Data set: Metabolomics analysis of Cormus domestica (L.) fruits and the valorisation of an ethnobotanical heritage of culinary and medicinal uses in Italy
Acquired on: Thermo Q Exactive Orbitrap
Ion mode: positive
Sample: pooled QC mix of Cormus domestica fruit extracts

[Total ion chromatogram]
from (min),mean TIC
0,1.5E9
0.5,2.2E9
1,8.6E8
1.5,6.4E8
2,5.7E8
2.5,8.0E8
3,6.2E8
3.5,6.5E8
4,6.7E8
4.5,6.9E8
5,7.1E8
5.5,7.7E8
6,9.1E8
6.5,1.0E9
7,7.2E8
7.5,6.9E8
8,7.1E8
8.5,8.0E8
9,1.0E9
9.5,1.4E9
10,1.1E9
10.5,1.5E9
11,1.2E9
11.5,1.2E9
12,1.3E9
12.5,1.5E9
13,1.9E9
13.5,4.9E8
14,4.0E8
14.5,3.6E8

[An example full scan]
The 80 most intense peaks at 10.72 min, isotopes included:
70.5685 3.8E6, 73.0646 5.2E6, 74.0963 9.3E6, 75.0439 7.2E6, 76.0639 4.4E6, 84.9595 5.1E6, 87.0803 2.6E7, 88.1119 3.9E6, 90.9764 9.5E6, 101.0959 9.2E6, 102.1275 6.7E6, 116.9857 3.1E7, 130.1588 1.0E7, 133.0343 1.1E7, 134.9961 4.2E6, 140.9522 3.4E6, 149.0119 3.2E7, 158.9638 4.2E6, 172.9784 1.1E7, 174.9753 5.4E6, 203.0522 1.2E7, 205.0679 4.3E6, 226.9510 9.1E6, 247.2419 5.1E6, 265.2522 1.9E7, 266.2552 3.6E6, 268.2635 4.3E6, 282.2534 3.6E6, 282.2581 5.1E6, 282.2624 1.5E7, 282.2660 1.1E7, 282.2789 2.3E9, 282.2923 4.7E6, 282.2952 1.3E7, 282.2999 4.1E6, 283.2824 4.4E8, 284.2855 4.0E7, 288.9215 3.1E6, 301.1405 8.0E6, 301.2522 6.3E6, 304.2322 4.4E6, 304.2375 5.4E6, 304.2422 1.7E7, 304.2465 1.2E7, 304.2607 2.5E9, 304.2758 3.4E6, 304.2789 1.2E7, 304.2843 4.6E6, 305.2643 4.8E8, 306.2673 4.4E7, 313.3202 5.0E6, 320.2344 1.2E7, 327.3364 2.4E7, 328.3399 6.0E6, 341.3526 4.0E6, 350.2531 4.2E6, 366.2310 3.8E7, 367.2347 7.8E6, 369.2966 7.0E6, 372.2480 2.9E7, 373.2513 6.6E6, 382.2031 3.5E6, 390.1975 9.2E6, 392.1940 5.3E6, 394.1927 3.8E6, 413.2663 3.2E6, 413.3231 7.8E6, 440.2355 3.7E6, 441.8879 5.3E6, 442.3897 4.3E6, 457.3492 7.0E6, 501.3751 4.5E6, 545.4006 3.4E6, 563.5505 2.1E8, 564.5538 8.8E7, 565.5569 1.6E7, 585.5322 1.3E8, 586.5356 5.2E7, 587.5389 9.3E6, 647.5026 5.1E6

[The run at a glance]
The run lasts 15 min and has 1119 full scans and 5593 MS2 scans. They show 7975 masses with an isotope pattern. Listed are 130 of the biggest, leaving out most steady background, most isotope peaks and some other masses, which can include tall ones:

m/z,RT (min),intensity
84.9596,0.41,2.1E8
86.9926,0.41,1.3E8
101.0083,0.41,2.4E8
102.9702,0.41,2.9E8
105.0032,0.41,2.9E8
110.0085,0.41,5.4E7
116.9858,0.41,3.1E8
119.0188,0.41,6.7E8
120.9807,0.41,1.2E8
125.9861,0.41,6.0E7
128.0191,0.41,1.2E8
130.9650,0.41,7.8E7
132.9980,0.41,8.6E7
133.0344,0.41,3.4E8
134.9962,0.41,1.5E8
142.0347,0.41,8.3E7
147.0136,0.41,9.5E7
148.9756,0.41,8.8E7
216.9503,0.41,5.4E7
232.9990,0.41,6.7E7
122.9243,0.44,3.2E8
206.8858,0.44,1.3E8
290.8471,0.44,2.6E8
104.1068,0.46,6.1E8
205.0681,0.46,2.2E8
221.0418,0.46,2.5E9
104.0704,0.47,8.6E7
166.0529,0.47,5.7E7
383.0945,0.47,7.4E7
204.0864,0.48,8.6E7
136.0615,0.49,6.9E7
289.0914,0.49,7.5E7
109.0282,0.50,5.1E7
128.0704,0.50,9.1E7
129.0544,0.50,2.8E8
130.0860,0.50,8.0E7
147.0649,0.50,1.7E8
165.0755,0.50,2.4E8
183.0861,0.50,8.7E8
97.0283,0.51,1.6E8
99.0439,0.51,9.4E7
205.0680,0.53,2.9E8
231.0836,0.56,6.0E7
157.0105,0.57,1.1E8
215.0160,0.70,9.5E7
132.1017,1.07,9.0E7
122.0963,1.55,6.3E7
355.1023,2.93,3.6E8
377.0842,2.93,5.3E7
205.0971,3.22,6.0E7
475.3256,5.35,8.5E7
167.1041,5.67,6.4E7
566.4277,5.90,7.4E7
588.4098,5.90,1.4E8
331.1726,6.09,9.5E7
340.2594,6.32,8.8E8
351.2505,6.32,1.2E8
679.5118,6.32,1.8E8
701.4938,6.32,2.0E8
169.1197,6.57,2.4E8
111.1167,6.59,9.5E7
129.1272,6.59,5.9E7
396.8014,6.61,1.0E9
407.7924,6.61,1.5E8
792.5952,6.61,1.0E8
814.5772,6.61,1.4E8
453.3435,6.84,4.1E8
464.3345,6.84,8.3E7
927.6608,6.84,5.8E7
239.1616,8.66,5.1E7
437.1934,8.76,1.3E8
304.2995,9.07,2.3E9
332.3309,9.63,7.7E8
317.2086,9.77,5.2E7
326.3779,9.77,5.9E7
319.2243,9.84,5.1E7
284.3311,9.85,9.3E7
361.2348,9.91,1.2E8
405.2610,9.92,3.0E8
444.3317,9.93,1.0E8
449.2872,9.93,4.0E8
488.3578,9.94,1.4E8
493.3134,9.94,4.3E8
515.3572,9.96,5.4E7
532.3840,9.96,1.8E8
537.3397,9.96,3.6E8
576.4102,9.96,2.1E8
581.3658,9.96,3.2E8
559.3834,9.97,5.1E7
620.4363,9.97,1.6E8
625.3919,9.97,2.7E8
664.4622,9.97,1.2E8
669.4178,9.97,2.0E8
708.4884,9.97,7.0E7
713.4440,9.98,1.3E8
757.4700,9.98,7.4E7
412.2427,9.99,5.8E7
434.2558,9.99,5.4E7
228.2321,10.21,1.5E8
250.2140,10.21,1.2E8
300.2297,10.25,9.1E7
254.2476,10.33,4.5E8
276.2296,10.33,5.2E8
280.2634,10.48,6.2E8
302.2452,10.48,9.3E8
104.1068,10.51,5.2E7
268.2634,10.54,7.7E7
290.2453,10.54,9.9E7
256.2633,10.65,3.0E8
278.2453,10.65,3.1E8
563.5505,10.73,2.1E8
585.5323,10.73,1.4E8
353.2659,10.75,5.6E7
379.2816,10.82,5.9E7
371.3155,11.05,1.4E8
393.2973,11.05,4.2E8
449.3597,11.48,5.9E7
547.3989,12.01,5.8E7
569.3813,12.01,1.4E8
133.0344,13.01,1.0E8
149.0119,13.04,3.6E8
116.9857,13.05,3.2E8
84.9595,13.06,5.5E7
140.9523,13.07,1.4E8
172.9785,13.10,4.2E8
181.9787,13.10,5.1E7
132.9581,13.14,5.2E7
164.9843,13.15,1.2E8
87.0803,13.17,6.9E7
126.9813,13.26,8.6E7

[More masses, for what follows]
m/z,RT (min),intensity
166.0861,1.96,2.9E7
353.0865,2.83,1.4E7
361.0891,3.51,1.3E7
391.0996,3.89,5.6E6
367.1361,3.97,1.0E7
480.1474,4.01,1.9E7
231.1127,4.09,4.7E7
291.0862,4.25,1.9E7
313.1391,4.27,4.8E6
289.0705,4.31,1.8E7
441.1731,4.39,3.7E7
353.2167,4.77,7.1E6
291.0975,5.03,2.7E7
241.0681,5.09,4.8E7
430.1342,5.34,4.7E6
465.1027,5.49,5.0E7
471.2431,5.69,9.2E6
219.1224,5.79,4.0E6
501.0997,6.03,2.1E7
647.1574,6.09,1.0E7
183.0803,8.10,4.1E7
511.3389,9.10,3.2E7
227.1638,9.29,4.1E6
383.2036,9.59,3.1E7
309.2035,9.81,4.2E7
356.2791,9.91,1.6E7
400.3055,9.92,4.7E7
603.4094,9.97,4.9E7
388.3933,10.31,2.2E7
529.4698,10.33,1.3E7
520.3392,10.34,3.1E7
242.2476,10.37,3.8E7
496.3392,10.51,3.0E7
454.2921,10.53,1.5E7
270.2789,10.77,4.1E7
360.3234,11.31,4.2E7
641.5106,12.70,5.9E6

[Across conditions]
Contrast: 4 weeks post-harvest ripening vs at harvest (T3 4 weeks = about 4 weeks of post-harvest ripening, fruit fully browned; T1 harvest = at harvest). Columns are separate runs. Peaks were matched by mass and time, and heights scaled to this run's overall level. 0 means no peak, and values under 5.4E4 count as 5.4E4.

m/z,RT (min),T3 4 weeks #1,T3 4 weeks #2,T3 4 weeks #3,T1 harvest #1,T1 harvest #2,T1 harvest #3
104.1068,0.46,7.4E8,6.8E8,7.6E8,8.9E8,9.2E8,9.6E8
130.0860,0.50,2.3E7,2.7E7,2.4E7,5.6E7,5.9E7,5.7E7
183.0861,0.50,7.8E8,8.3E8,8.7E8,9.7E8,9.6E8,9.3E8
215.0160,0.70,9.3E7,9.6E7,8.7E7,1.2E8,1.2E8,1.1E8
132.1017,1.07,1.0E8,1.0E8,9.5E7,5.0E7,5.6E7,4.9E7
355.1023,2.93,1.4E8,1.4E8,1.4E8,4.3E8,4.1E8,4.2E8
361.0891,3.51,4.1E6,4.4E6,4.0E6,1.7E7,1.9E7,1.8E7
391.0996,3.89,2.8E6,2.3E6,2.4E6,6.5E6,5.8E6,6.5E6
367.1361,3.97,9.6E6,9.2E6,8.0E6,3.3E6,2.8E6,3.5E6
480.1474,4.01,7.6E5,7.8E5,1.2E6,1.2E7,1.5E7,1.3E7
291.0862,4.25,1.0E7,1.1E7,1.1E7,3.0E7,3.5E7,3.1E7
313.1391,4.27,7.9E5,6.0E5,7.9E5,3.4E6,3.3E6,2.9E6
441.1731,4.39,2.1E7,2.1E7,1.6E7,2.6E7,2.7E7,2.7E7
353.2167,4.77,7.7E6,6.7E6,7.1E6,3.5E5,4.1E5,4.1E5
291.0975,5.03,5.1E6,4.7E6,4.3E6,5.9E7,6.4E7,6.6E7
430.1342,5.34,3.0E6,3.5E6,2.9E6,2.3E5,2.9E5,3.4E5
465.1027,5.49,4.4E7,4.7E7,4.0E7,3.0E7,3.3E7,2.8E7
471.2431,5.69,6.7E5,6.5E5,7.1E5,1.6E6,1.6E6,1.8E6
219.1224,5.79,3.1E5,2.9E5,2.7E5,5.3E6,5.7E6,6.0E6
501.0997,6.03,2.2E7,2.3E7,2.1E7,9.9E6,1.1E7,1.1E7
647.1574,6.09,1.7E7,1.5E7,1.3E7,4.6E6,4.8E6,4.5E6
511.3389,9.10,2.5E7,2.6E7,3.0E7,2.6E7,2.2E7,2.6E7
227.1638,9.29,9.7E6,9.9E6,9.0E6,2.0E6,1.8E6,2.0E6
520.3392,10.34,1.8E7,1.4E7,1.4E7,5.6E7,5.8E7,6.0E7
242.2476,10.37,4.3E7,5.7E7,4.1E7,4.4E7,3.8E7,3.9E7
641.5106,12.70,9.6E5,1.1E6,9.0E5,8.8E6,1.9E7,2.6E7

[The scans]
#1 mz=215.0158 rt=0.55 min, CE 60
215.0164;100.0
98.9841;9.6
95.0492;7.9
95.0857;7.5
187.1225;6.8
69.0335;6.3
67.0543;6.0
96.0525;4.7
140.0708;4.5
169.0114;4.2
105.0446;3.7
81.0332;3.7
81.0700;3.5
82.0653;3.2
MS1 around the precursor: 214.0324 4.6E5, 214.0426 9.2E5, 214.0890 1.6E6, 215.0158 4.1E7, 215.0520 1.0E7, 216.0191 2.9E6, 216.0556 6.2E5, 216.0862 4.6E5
Tentatively Citric acid, O=C(O)CC(O)(CC(=O)O)C(=O)O (C6H8O7, [M+Na]+). Another ion of the same compound would help confirm this.
Peak assignments: 215.0164 C6H8NaO7+ (precursor) | 169.0114 C5H6NaO5+ (loss of CH2O2) | 69.0335 C4H5O+

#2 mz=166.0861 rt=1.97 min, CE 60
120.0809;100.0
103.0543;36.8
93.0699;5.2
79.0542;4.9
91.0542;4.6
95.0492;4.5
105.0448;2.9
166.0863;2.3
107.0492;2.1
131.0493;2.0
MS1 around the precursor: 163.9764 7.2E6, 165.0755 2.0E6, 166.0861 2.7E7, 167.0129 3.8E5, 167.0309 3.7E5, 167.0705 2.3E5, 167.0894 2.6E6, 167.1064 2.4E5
[M+H]+, C9H11NO2, NC(Cc1ccccc1)C(=O)O, Phenylalanine [level 2] No standard was run, so an isomer is possible. (Organic acids and derivatives / Carboxylic acids and derivatives).
Peak assignments: 166.0863 C9H12NO2+ (precursor) | 120.0809 C8H10N+ phenylalanine immonium | 107.0492 C7H7O+ (loss of C2H5NO) | 103.0543 C8H7+ (loss of CH5NO2) | 95.0492 C6H7O+ (loss of C3H5NO) | 93.0699 C7H9+ from *Cc1ccccc1 | 91.0542 C7H7+ benzyl/tropylium | 79.0542 C6H7+ from *c1ccccc1

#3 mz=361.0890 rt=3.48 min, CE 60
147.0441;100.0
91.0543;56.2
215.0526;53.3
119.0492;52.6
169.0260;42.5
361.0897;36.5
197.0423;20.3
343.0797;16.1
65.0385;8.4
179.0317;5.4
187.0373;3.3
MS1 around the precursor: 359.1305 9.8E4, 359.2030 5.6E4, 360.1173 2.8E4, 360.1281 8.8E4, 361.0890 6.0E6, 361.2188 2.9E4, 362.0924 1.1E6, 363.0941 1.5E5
Level 3: C16H18O8 | [M+Na]+ | 1,3,4-trihydroxy-5-[(E)-3-(4-hydroxyphenyl)prop-2-enoyl]oxycyclohexane-1-carboxylic acid or isomer | OC1(C(=O)O)CC(O)C(O)C(OC(=O)C=Cc2ccc(O)cc2)C1. Class: Organooxygen compounds.
Peak assignments: 361.0897 C16H18NaO8+ (precursor) | 343.0797 C16H16NaO7+ (loss of H2O) | 215.0526 C7H12NaO6+ | 197.0423 C7H10NaO5+ | 187.0373 C9H8NaO3+ | 179.0317 C7H8NaO4+ | 169.0260 C9H6NaO2+ | 147.0441 C9H7O2+ | 119.0492 C8H7O+ | 91.0543 C7H7+

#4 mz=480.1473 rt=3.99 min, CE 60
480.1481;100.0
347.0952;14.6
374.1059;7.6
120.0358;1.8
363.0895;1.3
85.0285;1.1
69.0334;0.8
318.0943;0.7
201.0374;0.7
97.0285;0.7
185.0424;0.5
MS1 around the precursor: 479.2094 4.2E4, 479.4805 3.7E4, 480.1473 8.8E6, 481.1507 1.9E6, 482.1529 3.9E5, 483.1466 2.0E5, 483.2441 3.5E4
[M+Na]+, C20H27NO11, N#CC(OC1OC(COC2OC(CO)C(O)C(O)C2O)C(O)C(O)C1O)c1ccccc1, amygdalin [level 2] No standard was run, so an isomer is possible. Class: Organic oxygen compounds > Organooxygen compounds.
Peak assignments: 480.1481 C20H27NNaO11+ (precursor) | 374.1059 C13H21NNaO10+ | 347.0952 C12H20NaO10+ | 318.0943 C14H17NNaO6+ | 97.0285 C5H5O2+ | 85.0285 C4H5O2+

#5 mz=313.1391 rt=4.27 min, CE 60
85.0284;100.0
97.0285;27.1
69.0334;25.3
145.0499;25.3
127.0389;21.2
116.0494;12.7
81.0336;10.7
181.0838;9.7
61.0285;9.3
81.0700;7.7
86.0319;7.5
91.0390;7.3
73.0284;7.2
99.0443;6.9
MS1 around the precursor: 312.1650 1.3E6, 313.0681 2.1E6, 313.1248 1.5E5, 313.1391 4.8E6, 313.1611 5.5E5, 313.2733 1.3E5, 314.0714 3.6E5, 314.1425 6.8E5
[M+NH4]+ of C14H17NO6; a weak lead is Prulaurasin, N#CC(OC1OC(CO)C(O)C(O)C1O)c1ccccc1 or something close to it. Likely class: Organooxygen compounds.
Peak assignments: 145.0499 C6H9O4+ | 127.0389 C6H7O3+ | 116.0494 C8H6N+ | 99.0443 C5H7O2+ | 97.0285 C5H5O2+ | 91.0390 C3H7O3+ | 85.0284 C4H5O2+ | 81.0700 C6H9+ | 81.0336 C5H5O+ | 73.0284 C3H5O2+ | 69.0334 C4H5O+ | 61.0285 C2H5O2+

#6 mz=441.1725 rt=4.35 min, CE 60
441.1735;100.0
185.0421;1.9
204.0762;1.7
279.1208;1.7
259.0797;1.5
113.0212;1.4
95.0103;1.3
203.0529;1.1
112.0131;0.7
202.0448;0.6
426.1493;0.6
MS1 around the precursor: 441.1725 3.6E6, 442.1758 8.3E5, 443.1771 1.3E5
[M+Na]+ of C19H30O10; a weak lead is COc1cc(CCCO)ccc1OC(CO)COC1OC(CO)C(O)C(O)C1O or something close to it.
Chance of each structure for C19H30O10 [M+Na]+: COc1cc(CCCO)ccc1OC(CO)COC1OC(CO)C(O)C(O)C1O (0.17) | CCC(O)c1ccc(OC(CO)COC2OC(CO)C(O)C(O)C2O)c(OC)c1 (0.04) | other (0.79)
Peak assignments: 441.1735 C19H30NaO10+ (precursor) | 426.1493 C18H27NaO10+• | 279.1208 C13H20NaO5+ | 259.0797 C9H16NaO7+ | 204.0762 C10H13NaO3+• | 203.0529 C6H12NaO6+ | 185.0421 C6H10NaO5+ | 113.0212 C3H6NaO3+ | 95.0103 C3H4NaO2+

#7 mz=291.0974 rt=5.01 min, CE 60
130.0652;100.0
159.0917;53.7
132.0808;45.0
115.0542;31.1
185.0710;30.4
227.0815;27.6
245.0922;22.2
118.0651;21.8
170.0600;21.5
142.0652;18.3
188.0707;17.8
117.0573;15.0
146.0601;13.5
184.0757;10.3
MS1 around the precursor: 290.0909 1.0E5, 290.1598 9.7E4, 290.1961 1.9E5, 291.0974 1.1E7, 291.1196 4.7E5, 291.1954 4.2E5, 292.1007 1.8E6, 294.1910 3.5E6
Tentatively Malonyltryptophan, O=C(O)CC(=O)NC(Cc1c[nH]c2ccccc12)C(=O)O (C14H14N2O5, [M+H]+). Likely class: Carboxylic acids and derivatives.
Chance of each structure for C14H14N2O5 [M+H]+: Malonyltryptophan, O=C(O)CC(=O)NC(Cc1c[nH]c2ccccc12)C(=O)O (0.66) | other (0.34)
Peak assignments: 245.0922 C13H13N2O3+ (loss of CH2O2) | 227.0815 C13H11N2O2+ (loss of CH2O2 + H2O) | 188.0707 C11H10NO2+ | 185.0710 C11H9N2O+ | 184.0757 C12H10NO+ | 170.0600 C11H8NO+ | 159.0917 C10H11N2+ | 146.0601 C9H8NO+ | 142.0652 C10H8N+ | 132.0808 C9H10N+ | 130.0652 C9H8N+ | 118.0651 C8H8N+ | 117.0573 C8H7N+• | 115.0542 C9H7+

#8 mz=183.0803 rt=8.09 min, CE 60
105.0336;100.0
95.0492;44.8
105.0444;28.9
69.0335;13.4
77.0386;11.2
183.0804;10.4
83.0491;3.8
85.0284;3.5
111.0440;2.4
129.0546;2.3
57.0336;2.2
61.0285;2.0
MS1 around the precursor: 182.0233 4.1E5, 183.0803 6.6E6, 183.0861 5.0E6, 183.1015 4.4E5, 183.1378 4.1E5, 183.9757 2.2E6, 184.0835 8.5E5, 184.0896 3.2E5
[M+H]+ of C13H10O, probably Benzophenone, O=C(c1ccccc1)c1ccccc1. Likely class: Benzene and substituted derivatives. The spectrum may be mixed.
Chance of each structure for C13H10O [M+H]+: Benzophenone, O=C(c1ccccc1)c1ccccc1 (0.71) | C=C1C=CC=C1C(=O)c1ccccc1 (in silico) (0.03) | other (0.26)
Peak assignments: 183.0804 C13H11O+ (precursor) | 105.0336 C7H5O+ benzoyl | 95.0492 C6H7O+ (loss of C7H4) | 77.0386 C6H5+ phenyl | 69.0335 C4H5O+

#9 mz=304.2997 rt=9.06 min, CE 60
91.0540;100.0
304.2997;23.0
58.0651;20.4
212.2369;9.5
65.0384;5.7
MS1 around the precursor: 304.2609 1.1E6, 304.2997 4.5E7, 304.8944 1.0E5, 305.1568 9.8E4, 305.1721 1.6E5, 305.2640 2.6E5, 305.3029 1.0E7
[M]+ of C21H38N: Benzododecinium, CCCCCCCCCCCC[N+](C)(C)Cc1ccccc1, or an isomer much like it. Likely class: Benzene and substituted derivatives.
Peak assignments: 304.2997 C21H38N+ (precursor) | 212.2369 C14H30N+ (loss of C7H8) | 91.0540 C7H7+ | 65.0384 C5H5+ | 58.0651 C3H8N+

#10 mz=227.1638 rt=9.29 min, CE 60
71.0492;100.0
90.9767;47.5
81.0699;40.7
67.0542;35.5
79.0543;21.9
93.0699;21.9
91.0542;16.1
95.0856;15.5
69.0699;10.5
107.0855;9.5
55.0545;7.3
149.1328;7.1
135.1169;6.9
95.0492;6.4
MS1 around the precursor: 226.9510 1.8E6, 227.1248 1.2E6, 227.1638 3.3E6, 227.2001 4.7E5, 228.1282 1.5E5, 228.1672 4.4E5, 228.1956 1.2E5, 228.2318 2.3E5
Tentatively the lipid FA 12:2;O methyl ester (C13H22O3, [M+H]+). This scan alone may not settle the call. The spectrum may be mixed.
Peak assignments: 149.1328 C11H17+ (loss of C2H6O3) | 135.1169 C10H15+ (loss of C3H8O3) | 107.0855 C8H11+ | 95.0856 C7H11+ | 95.0492 C6H7O+ | 93.0699 C7H9+ | 91.0542 C7H7+ | 81.0699 C6H9+ | 79.0543 C6H7+ | 71.0492 C4H7O+ | 69.0699 C5H9+ | 67.0542 C5H7+ | 55.0545 C4H7+

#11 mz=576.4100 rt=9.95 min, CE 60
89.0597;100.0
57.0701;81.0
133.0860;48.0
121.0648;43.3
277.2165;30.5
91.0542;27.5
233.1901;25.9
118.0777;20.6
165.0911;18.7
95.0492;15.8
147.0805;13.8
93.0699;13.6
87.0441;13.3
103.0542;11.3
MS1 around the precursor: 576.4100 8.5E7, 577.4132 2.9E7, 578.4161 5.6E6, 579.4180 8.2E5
Tentatively Anapoe-X-114, CC(C)(C)CC(C)(C)c1ccc(OCCOCCOCCOCCOCCOCCOCCOCCO)cc1 (C30H54O9, [M+NH4]+).
Chance of each structure for C30H54O9 [M+NH4]+: Anapoe-X-114, CC(C)(C)CC(C)(C)c1ccc(OCCOCCOCCOCCOCCOCCOCCOCCO)cc1 (0.50) | CCCCCCCCc1ccc(OCCOCCOCCOCCOCCOCCOCCOCCO)cc1 (0.11) | other (0.39)
Peak assignments: 277.2165 C18H29O2+ | 233.1901 C16H25O+ | 165.0911 C10H13O2+ | 147.0805 C10H11O+ | 133.0860 C6H13O3+ | 121.0648 C8H9O+ | 118.0777 C9H10+• | 103.0542 C8H7+ | 95.0492 C6H7O+ | 93.0699 C7H9+ | 91.0542 C7H7+ | 89.0597 C4H9O2+ | 87.0441 C4H7O2+ | 57.0701 C4H9+

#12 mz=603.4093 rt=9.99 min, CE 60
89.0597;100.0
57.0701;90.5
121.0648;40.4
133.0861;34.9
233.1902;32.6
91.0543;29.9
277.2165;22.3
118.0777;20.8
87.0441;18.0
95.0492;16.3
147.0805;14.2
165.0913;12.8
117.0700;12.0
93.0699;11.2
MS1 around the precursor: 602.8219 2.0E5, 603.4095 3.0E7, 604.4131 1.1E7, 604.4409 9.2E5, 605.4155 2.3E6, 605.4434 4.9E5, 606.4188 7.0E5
Tentatively Igepal CA, CC(C)(C)CC(C)(C)c1ccc(OCCOCCOCCOCCOCCOCCOCCOCCOCCO)cc1 (C32H58O10, [M+H]+). Likely class: Benzene and substituted derivatives.
Chance of each structure for C32H58O10 [M+H]+: Igepal CA, CC(C)(C)CC(C)(C)c1ccc(OCCOCCOCCOCCOCCOCCOCCOCCOCCO)cc1 (0.55) | other (0.45)
Peak assignments: 277.2165 C18H29O2+ | 233.1902 C16H25O+ | 165.0913 C10H13O2+ | 147.0805 C10H11O+ | 133.0861 C6H13O3+ | 121.0648 C8H9O+ | 118.0777 C9H10+• | 117.0700 C9H9+ | 95.0492 C6H7O+ | 93.0699 C7H9+ | 91.0543 C7H7+ | 89.0597 C4H9O2+ | 87.0441 C4H7O2+ | 57.0701 C4H9+

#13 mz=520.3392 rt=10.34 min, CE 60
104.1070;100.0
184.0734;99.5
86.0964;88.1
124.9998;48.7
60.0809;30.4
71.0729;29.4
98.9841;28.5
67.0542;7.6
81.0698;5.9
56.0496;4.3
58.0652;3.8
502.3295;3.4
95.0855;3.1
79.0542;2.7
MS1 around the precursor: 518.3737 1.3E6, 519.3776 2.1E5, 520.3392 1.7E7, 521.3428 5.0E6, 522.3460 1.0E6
Lipid: LPC 18:2 (C26H50NO7P, [M+H]+).
Peak assignments: 184.0734 C5H15NO4P+ | 124.9998 C2H6O4P+ | 104.1070 C5H14NO+ | 98.9841 H4O4P+ | 86.0964 C5H12N+ | 81.0698 C6H9+ | 67.0542 C5H7+ | 60.0809 C3H10N+ | 56.0496 C3H6N+

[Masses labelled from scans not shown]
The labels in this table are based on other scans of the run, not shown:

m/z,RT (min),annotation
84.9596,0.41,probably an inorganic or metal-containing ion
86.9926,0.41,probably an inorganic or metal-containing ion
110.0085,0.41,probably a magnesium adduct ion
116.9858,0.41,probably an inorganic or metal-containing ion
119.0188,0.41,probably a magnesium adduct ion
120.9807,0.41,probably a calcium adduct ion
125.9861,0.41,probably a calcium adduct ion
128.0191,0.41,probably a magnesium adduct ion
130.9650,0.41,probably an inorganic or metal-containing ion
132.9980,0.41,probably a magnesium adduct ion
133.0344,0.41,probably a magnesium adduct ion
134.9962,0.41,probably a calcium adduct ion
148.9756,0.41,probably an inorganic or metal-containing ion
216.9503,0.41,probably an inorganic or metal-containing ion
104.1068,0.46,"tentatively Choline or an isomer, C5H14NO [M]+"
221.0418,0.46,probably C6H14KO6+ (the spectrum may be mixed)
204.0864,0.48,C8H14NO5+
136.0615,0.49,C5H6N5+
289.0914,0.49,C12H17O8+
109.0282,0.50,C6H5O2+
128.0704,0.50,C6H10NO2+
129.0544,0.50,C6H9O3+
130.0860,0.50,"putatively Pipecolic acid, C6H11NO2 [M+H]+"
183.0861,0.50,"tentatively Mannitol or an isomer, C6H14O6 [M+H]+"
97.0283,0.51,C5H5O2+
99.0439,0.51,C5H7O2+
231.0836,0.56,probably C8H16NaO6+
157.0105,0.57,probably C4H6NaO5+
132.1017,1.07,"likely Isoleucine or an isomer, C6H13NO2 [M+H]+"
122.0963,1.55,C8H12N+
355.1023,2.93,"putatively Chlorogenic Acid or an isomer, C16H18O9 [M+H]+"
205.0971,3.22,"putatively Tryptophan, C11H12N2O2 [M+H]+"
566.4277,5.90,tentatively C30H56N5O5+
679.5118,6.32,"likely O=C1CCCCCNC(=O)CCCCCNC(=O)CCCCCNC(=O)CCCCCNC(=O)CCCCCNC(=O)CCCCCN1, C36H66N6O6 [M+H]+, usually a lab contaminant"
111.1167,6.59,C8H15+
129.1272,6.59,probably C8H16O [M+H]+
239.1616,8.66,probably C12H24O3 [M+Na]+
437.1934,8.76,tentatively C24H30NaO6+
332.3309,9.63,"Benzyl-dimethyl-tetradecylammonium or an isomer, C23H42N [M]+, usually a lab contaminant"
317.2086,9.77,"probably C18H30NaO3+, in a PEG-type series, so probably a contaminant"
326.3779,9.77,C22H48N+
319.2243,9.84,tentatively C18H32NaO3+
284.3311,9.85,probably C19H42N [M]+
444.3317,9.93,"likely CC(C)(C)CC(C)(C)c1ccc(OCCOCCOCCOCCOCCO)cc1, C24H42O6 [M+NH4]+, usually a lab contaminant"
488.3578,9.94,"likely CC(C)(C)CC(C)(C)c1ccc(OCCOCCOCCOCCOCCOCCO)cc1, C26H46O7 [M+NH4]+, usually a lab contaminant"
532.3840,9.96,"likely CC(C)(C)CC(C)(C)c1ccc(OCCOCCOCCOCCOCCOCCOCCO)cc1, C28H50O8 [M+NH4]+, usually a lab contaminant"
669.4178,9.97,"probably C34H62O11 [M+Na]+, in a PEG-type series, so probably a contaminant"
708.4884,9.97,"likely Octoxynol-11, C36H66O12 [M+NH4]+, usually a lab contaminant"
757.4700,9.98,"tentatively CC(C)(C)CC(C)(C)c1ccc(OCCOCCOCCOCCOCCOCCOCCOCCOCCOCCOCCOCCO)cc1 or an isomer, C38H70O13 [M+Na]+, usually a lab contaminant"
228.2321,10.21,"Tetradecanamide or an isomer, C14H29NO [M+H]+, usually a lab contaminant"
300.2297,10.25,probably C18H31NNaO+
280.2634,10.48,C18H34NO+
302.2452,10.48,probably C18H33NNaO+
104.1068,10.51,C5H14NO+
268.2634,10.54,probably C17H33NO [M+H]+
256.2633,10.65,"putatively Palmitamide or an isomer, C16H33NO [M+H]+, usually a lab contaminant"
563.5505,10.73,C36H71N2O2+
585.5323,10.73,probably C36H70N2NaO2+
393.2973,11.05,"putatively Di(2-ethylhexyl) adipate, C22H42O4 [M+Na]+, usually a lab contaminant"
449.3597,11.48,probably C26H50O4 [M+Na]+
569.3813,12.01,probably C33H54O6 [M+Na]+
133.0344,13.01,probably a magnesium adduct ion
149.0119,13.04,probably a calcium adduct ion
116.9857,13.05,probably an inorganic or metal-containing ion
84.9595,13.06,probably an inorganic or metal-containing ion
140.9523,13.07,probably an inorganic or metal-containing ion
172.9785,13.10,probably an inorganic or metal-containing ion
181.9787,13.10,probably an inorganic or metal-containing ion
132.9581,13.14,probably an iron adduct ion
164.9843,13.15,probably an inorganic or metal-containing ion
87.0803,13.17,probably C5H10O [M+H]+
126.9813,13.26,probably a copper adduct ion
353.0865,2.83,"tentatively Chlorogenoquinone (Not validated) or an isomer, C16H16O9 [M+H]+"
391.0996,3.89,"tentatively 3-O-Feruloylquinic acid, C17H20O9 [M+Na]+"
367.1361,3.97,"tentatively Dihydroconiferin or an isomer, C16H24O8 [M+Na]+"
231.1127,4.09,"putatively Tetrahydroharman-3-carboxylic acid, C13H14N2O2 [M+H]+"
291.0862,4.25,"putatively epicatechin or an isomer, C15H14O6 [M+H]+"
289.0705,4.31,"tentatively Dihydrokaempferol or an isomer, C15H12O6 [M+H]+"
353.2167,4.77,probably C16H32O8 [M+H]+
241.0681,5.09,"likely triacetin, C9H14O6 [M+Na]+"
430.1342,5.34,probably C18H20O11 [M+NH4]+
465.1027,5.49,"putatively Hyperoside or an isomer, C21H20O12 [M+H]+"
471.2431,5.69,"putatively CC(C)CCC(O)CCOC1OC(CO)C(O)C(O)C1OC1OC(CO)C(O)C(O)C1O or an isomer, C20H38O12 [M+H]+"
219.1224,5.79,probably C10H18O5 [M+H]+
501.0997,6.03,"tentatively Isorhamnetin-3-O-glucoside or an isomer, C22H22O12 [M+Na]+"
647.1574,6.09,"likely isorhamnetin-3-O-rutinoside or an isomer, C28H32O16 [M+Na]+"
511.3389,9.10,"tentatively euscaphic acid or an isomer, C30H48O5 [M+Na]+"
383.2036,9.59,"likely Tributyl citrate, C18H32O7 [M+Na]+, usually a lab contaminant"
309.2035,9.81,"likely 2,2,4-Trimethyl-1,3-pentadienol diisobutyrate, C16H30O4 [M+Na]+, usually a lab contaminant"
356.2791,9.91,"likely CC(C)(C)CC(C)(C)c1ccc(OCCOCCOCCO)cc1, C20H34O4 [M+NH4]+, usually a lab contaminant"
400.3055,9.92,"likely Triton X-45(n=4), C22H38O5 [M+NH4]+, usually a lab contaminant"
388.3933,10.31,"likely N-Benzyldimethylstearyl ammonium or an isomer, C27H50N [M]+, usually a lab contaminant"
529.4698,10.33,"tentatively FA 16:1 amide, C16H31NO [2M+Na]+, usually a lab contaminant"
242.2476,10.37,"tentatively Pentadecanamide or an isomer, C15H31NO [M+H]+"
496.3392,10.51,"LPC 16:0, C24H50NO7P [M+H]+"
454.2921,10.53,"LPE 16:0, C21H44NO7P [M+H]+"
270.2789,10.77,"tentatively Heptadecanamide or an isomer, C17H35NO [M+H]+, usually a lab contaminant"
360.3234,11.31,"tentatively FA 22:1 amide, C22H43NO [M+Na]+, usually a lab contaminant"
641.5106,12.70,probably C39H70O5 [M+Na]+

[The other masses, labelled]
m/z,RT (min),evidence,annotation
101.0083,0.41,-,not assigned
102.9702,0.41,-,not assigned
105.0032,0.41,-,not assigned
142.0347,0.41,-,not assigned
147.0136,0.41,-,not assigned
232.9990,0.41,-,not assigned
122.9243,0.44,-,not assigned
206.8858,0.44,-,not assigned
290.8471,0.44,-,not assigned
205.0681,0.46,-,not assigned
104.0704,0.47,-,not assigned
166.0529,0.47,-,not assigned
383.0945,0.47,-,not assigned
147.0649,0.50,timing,probably [M+H-2H2O]+ of the molecule that gives 183.0861 (tentatively Mannitol or an isomer)
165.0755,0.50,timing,probably [M+H-H2O]+ of the molecule that gives 183.0861 (tentatively Mannitol or an isomer)
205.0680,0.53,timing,probably [M+Na]+ of the molecule that gives 183.0861 (tentatively Mannitol or an isomer)
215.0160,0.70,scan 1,"tentatively Citric acid, C6H8O7 [M+Na]+"
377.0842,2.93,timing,probably [M+Na]+ of the molecule that gives 355.1023 (putatively Chlorogenic Acid or an isomer)
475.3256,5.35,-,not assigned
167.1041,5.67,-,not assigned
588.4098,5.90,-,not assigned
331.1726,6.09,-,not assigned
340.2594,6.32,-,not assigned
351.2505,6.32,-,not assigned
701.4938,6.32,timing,"probably [M+Na]+ of the molecule that gives 679.5118 (C36H66N6O6), usually a lab contaminant"
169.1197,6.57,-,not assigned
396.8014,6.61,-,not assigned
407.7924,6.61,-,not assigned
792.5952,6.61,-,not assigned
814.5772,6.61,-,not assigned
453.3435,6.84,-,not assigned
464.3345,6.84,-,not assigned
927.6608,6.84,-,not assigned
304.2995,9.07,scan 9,"Benzododecinium or an isomer, C21H38N [M]+, usually a lab contaminant"
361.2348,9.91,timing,"probably [M+Na]+ of the molecule that gives 356.2791 (likely CC(C)(C)CC(C)(C)c1ccc(OCCOCCOCCO)cc1), usually a lab contaminant"
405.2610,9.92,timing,"probably [M+Na]+ of the molecule that gives 400.3055 (likely Triton X-45(n=4)), usually a lab contaminant"
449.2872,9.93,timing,"probably [M+Na]+ of the molecule that gives 444.3317 (likely CC(C)(C)CC(C)(C)c1ccc(OCCOCCOCCOCCOCCO)cc1), usually a lab contaminant"
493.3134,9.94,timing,"probably [M+Na]+ of the molecule that gives 488.3578 (C26H46O7), usually a lab contaminant"
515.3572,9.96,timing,"probably [M+H]+ of the molecule that gives 532.3840 (C28H50O8), usually a lab contaminant"
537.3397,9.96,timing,"probably [M+Na]+ of the molecule that gives 532.3840 (C28H50O8), usually a lab contaminant"
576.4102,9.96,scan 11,"tentatively Anapoe-X-114, C30H54O9 [M+NH4]+, usually a lab contaminant"
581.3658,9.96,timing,"probably [M+Na]+ of the molecule that gives 576.4102 (tentatively Anapoe-X-114), usually a lab contaminant"
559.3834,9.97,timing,"probably [M+H]+ of the molecule that gives 576.4102 (tentatively Anapoe-X-114), usually a lab contaminant"
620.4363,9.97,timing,"probably [M+NH4]+ of the molecule that gives 603.4094 (tentatively Igepal CA), usually a lab contaminant"
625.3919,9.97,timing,"probably [M+Na]+ of the molecule that gives 603.4094 (tentatively Igepal CA), usually a lab contaminant"
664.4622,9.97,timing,"probably [M+NH4]+ of the molecule that gives 669.4178 (C34H62O11), in a PEG-type series, so probably a contaminant"
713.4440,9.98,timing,"probably [M+Na]+ of the molecule that gives 708.4884 (likely Octoxynol-11), usually a lab contaminant"
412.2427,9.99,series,"likely an ethoxylated polymer, in a series with steps of C2H4O"
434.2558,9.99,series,"likely an ethoxylated polymer, in a series with steps of C2H4O"
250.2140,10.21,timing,"probably [M+Na]+ of the molecule that gives 228.2321 (Tetradecanamide or an isomer), usually a lab contaminant"
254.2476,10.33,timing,"probably [M+H]+ of the molecule that gives 529.4698 (tentatively FA 16:1 amide), usually a lab contaminant"
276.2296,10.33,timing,"probably [M+Na]+ of the molecule that gives 529.4698 (tentatively FA 16:1 amide), usually a lab contaminant"
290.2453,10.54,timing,probably [M+Na]+ of the molecule that gives 268.2634 (C17H33NO)
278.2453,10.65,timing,"probably [M+Na]+ of the molecule that gives 256.2633 (putatively Palmitamide or an isomer), usually a lab contaminant"
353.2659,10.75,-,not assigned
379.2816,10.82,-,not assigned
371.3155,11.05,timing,"probably [M+H]+ of the molecule that gives 393.2973 (putatively Di(2-ethylhexyl) adipate), usually a lab contaminant"
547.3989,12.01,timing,probably [M+H]+ of the molecule that gives 569.3813 (C33H54O6)
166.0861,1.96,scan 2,"putatively Phenylalanine, C9H11NO2 [M+H]+"
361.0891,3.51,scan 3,"tentatively 1,3,4-trihydroxy-5-[(E)-3-(4-hydroxyphenyl)prop-2-enoyl]oxycyclohexane-1-carboxylic acid or an isomer, C16H18O8 [M+Na]+"
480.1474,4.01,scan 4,"putatively amygdalin or an isomer, C20H27NO11 [M+Na]+"
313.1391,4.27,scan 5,"tentatively Prulaurasin or an isomer, C14H17NO6 [M+NH4]+"
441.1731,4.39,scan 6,"tentatively COc1cc(CCCO)ccc1OC(CO)COC1OC(CO)C(O)C(O)C1O or an isomer, C19H30O10 [M+Na]+"
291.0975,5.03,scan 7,"tentatively Malonyltryptophan, C14H14N2O5 [M+H]+"
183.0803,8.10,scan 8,"likely Benzophenone, C13H10O [M+H]+ (the spectrum may be mixed), usually a lab contaminant"
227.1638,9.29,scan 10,"tentatively FA 12:2;O methyl ester, C13H22O3 [M+H]+ (the spectrum may be mixed)"
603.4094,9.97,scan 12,"tentatively Igepal CA, C32H58O10 [M+H]+, usually a lab contaminant"
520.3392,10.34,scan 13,"LPC 18:2, C26H50NO7P [M+H]+"

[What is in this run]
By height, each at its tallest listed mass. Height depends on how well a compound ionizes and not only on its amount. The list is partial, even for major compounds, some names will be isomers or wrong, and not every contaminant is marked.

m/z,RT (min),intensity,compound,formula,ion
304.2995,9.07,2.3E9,"Benzododecinium or an isomer, usually a lab contaminant",C21H38N,[M]+
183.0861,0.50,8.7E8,tentatively Mannitol or an isomer,C6H14O6,[M+H]+
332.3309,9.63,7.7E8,"Benzyl-dimethyl-tetradecylammonium or an isomer, usually a lab contaminant",C23H42N,[M]+
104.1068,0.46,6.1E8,tentatively Choline or an isomer,C5H14NO,[M]+
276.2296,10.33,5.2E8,"tentatively FA 16:1 amide, usually a lab contaminant",C16H31NO,probably [M+Na]+
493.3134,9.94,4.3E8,"likely CC(C)(C)CC(C)(C)c1ccc(OCCOCCOCCOCCOCCOCCO)cc1, usually a lab contaminant",C26H46O7,probably [M+Na]+
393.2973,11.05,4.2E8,"putatively Di(2-ethylhexyl) adipate, usually a lab contaminant",C22H42O4,[M+Na]+
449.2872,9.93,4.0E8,"likely CC(C)(C)CC(C)(C)c1ccc(OCCOCCOCCOCCOCCO)cc1, usually a lab contaminant",C24H42O6,probably [M+Na]+
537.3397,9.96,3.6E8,"likely CC(C)(C)CC(C)(C)c1ccc(OCCOCCOCCOCCOCCOCCOCCO)cc1, usually a lab contaminant",C28H50O8,probably [M+Na]+
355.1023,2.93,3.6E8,putatively Chlorogenic Acid or an isomer,C16H18O9,[M+H]+
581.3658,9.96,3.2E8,"tentatively Anapoe-X-114, usually a lab contaminant",C30H54O9,probably [M+Na]+
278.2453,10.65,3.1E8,"putatively Palmitamide or an isomer, usually a lab contaminant",C16H33NO,probably [M+Na]+
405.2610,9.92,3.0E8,"likely Triton X-45(n=4), usually a lab contaminant",C22H38O5,probably [M+Na]+
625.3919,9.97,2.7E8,"tentatively Igepal CA, usually a lab contaminant",C32H58O10,probably [M+Na]+
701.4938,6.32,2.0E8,"likely O=C1CCCCCNC(=O)CCCCCNC(=O)CCCCCNC(=O)CCCCCNC(=O)CCCCCNC(=O)CCCCCN1, usually a lab contaminant",C36H66N6O6,probably [M+Na]+
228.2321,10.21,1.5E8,"Tetradecanamide or an isomer, usually a lab contaminant",C14H29NO,[M+H]+
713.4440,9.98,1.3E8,"likely Octoxynol-11, usually a lab contaminant",C36H66O12,probably [M+Na]+
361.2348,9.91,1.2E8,"likely CC(C)(C)CC(C)(C)c1ccc(OCCOCCOCCO)cc1, usually a lab contaminant",C20H34O4,probably [M+Na]+
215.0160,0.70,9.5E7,tentatively Citric acid,C6H8O7,[M+Na]+
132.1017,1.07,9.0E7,likely Isoleucine or an isomer,C6H13NO2,[M+H]+
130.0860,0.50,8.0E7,putatively Pipecolic acid,C6H11NO2,[M+H]+
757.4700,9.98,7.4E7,"tentatively CC(C)(C)CC(C)(C)c1ccc(OCCOCCOCCOCCOCCOCCOCCOCCOCCOCCOCCOCCO)cc1 or an isomer, usually a lab contaminant",C38H70O13,[M+Na]+
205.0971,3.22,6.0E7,putatively Tryptophan,C11H12N2O2,[M+H]+
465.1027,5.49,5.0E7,putatively Hyperoside or an isomer,C21H20O12,[M+H]+
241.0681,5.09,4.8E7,likely triacetin,C9H14O6,[M+Na]+
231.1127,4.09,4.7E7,putatively Tetrahydroharman-3-carboxylic acid,C13H14N2O2,[M+H]+
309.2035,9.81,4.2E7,"likely 2,2,4-Trimethyl-1,3-pentadienol diisobutyrate, usually a lab contaminant",C16H30O4,[M+Na]+
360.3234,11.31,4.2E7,"tentatively FA 22:1 amide, usually a lab contaminant",C22H43NO,[M+Na]+
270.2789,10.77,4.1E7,"tentatively Heptadecanamide or an isomer, usually a lab contaminant",C17H35NO,[M+H]+
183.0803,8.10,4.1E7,"likely Benzophenone (the spectrum may be mixed), usually a lab contaminant",C13H10O,[M+H]+
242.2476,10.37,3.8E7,tentatively Pentadecanamide or an isomer,C15H31NO,[M+H]+
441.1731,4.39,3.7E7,tentatively COc1cc(CCCO)ccc1OC(CO)COC1OC(CO)C(O)C(O)C1O or an isomer,C19H30O10,[M+Na]+
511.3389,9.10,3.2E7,tentatively euscaphic acid or an isomer,C30H48O5,[M+Na]+
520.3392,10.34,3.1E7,LPC 18:2,C26H50NO7P,[M+H]+
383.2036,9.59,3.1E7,"likely Tributyl citrate, usually a lab contaminant",C18H32O7,[M+Na]+
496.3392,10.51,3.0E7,LPC 16:0,C24H50NO7P,[M+H]+
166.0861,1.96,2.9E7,putatively Phenylalanine,C9H11NO2,[M+H]+
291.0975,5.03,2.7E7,tentatively Malonyltryptophan,C14H14N2O5,[M+H]+
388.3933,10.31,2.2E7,"likely N-Benzyldimethylstearyl ammonium or an isomer, usually a lab contaminant",C27H50N,[M]+
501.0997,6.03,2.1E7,tentatively Isorhamnetin-3-O-glucoside or an isomer,C22H22O12,[M+Na]+
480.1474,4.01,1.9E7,putatively amygdalin or an isomer,C20H27NO11,[M+Na]+
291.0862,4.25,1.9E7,putatively epicatechin or an isomer,C15H14O6,[M+H]+
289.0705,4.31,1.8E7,tentatively Dihydrokaempferol or an isomer,C15H12O6,[M+H]+
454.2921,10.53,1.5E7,LPE 16:0,C21H44NO7P,[M+H]+
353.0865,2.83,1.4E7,tentatively Chlorogenoquinone (Not validated) or an isomer,C16H16O9,[M+H]+

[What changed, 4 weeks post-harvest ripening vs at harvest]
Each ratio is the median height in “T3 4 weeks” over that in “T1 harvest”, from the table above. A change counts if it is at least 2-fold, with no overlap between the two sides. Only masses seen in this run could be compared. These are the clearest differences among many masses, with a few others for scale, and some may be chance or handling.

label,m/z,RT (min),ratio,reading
probably C16H32O8 [M+H]+,353.2167,4.77,17,more in T3 4 weeks
probably C18H20O11 [M+NH4]+,430.1342,5.34,10,more in T3 4 weeks
"tentatively FA 12:2;O methyl ester, C13H22O3 [M+H]+ (the spectrum may be mixed)",227.1638,9.29,4.8,more in T3 4 weeks
"likely isorhamnetin-3-O-rutinoside or an isomer, C28H32O16 [M+Na]+",647.1574,6.09,3.3,more in T3 4 weeks
"tentatively Dihydroconiferin or an isomer, C16H24O8 [M+Na]+",367.1361,3.97,2.8,more in T3 4 weeks
"likely Isoleucine or an isomer, C6H13NO2 [M+H]+",132.1017,1.07,2,more in T3 4 weeks
"tentatively Isorhamnetin-3-O-glucoside or an isomer, C22H22O12 [M+Na]+",501.0997,6.03,2,more in T3 4 weeks
"putatively Hyperoside or an isomer, C21H20O12 [M+H]+",465.1027,5.49,1.47,not clearly different
"tentatively Pentadecanamide or an isomer, C15H31NO [M+H]+",242.2476,10.37,1.1,not clearly different
"tentatively euscaphic acid or an isomer, C30H48O5 [M+Na]+",511.3389,9.10,1,not clearly different
"tentatively Mannitol or an isomer, C6H14O6 [M+H]+",183.0861,0.50,0.86,not clearly different
"tentatively Choline or an isomer, C5H14NO [M]+",104.1068,0.46,0.8,not clearly different
"tentatively COc1cc(CCCO)ccc1OC(CO)COC1OC(CO)C(O)C(O)C1O or an isomer, C19H30O10 [M+Na]+",441.1731,4.39,0.78,not clearly different
"tentatively Citric acid, C6H8O7 [M+Na]+",215.0160,0.70,0.78,not clearly different
"putatively Pipecolic acid, C6H11NO2 [M+H]+",130.0860,0.50,0.42,less in T3 4 weeks
"putatively CC(C)CCC(O)CCOC1OC(CO)C(O)C(O)C1OC1OC(CO)C(O)C(O)C1O or an isomer, C20H38O12 [M+H]+",471.2431,5.69,0.42,less in T3 4 weeks
"tentatively 3-O-Feruloylquinic acid, C17H20O9 [M+Na]+",391.0996,3.89,0.37,less in T3 4 weeks
"putatively epicatechin or an isomer, C15H14O6 [M+H]+",291.0862,4.25,0.35,less in T3 4 weeks
"putatively Chlorogenic Acid or an isomer, C16H18O9 [M+H]+",355.1023,2.93,0.33,less in T3 4 weeks
"LPC 18:2, C26H50NO7P [M+H]+",520.3392,10.34,0.24,less in T3 4 weeks
"tentatively Prulaurasin or an isomer, C14H17NO6 [M+NH4]+",313.1391,4.27,0.24,less in T3 4 weeks
"tentatively 1,3,4-trihydroxy-5-[(E)-3-(4-hydroxyphenyl)prop-2-enoyl]oxycyclohexane-1-carboxylic acid or an isomer, C16H18O8 [M+Na]+",361.0891,3.51,0.23,less in T3 4 weeks
"tentatively Malonyltryptophan, C14H14N2O5 [M+H]+",291.0975,5.03,0.073,less in T3 4 weeks
"putatively amygdalin or an isomer, C20H27NO11 [M+Na]+",480.1474,4.01,0.06,less in T3 4 weeks
probably C10H18O5 [M+H]+,219.1224,5.79,0.051,less in T3 4 weeks
probably C39H70O5 [M+Na]+,641.5106,12.70,0.051,less in T3 4 weeks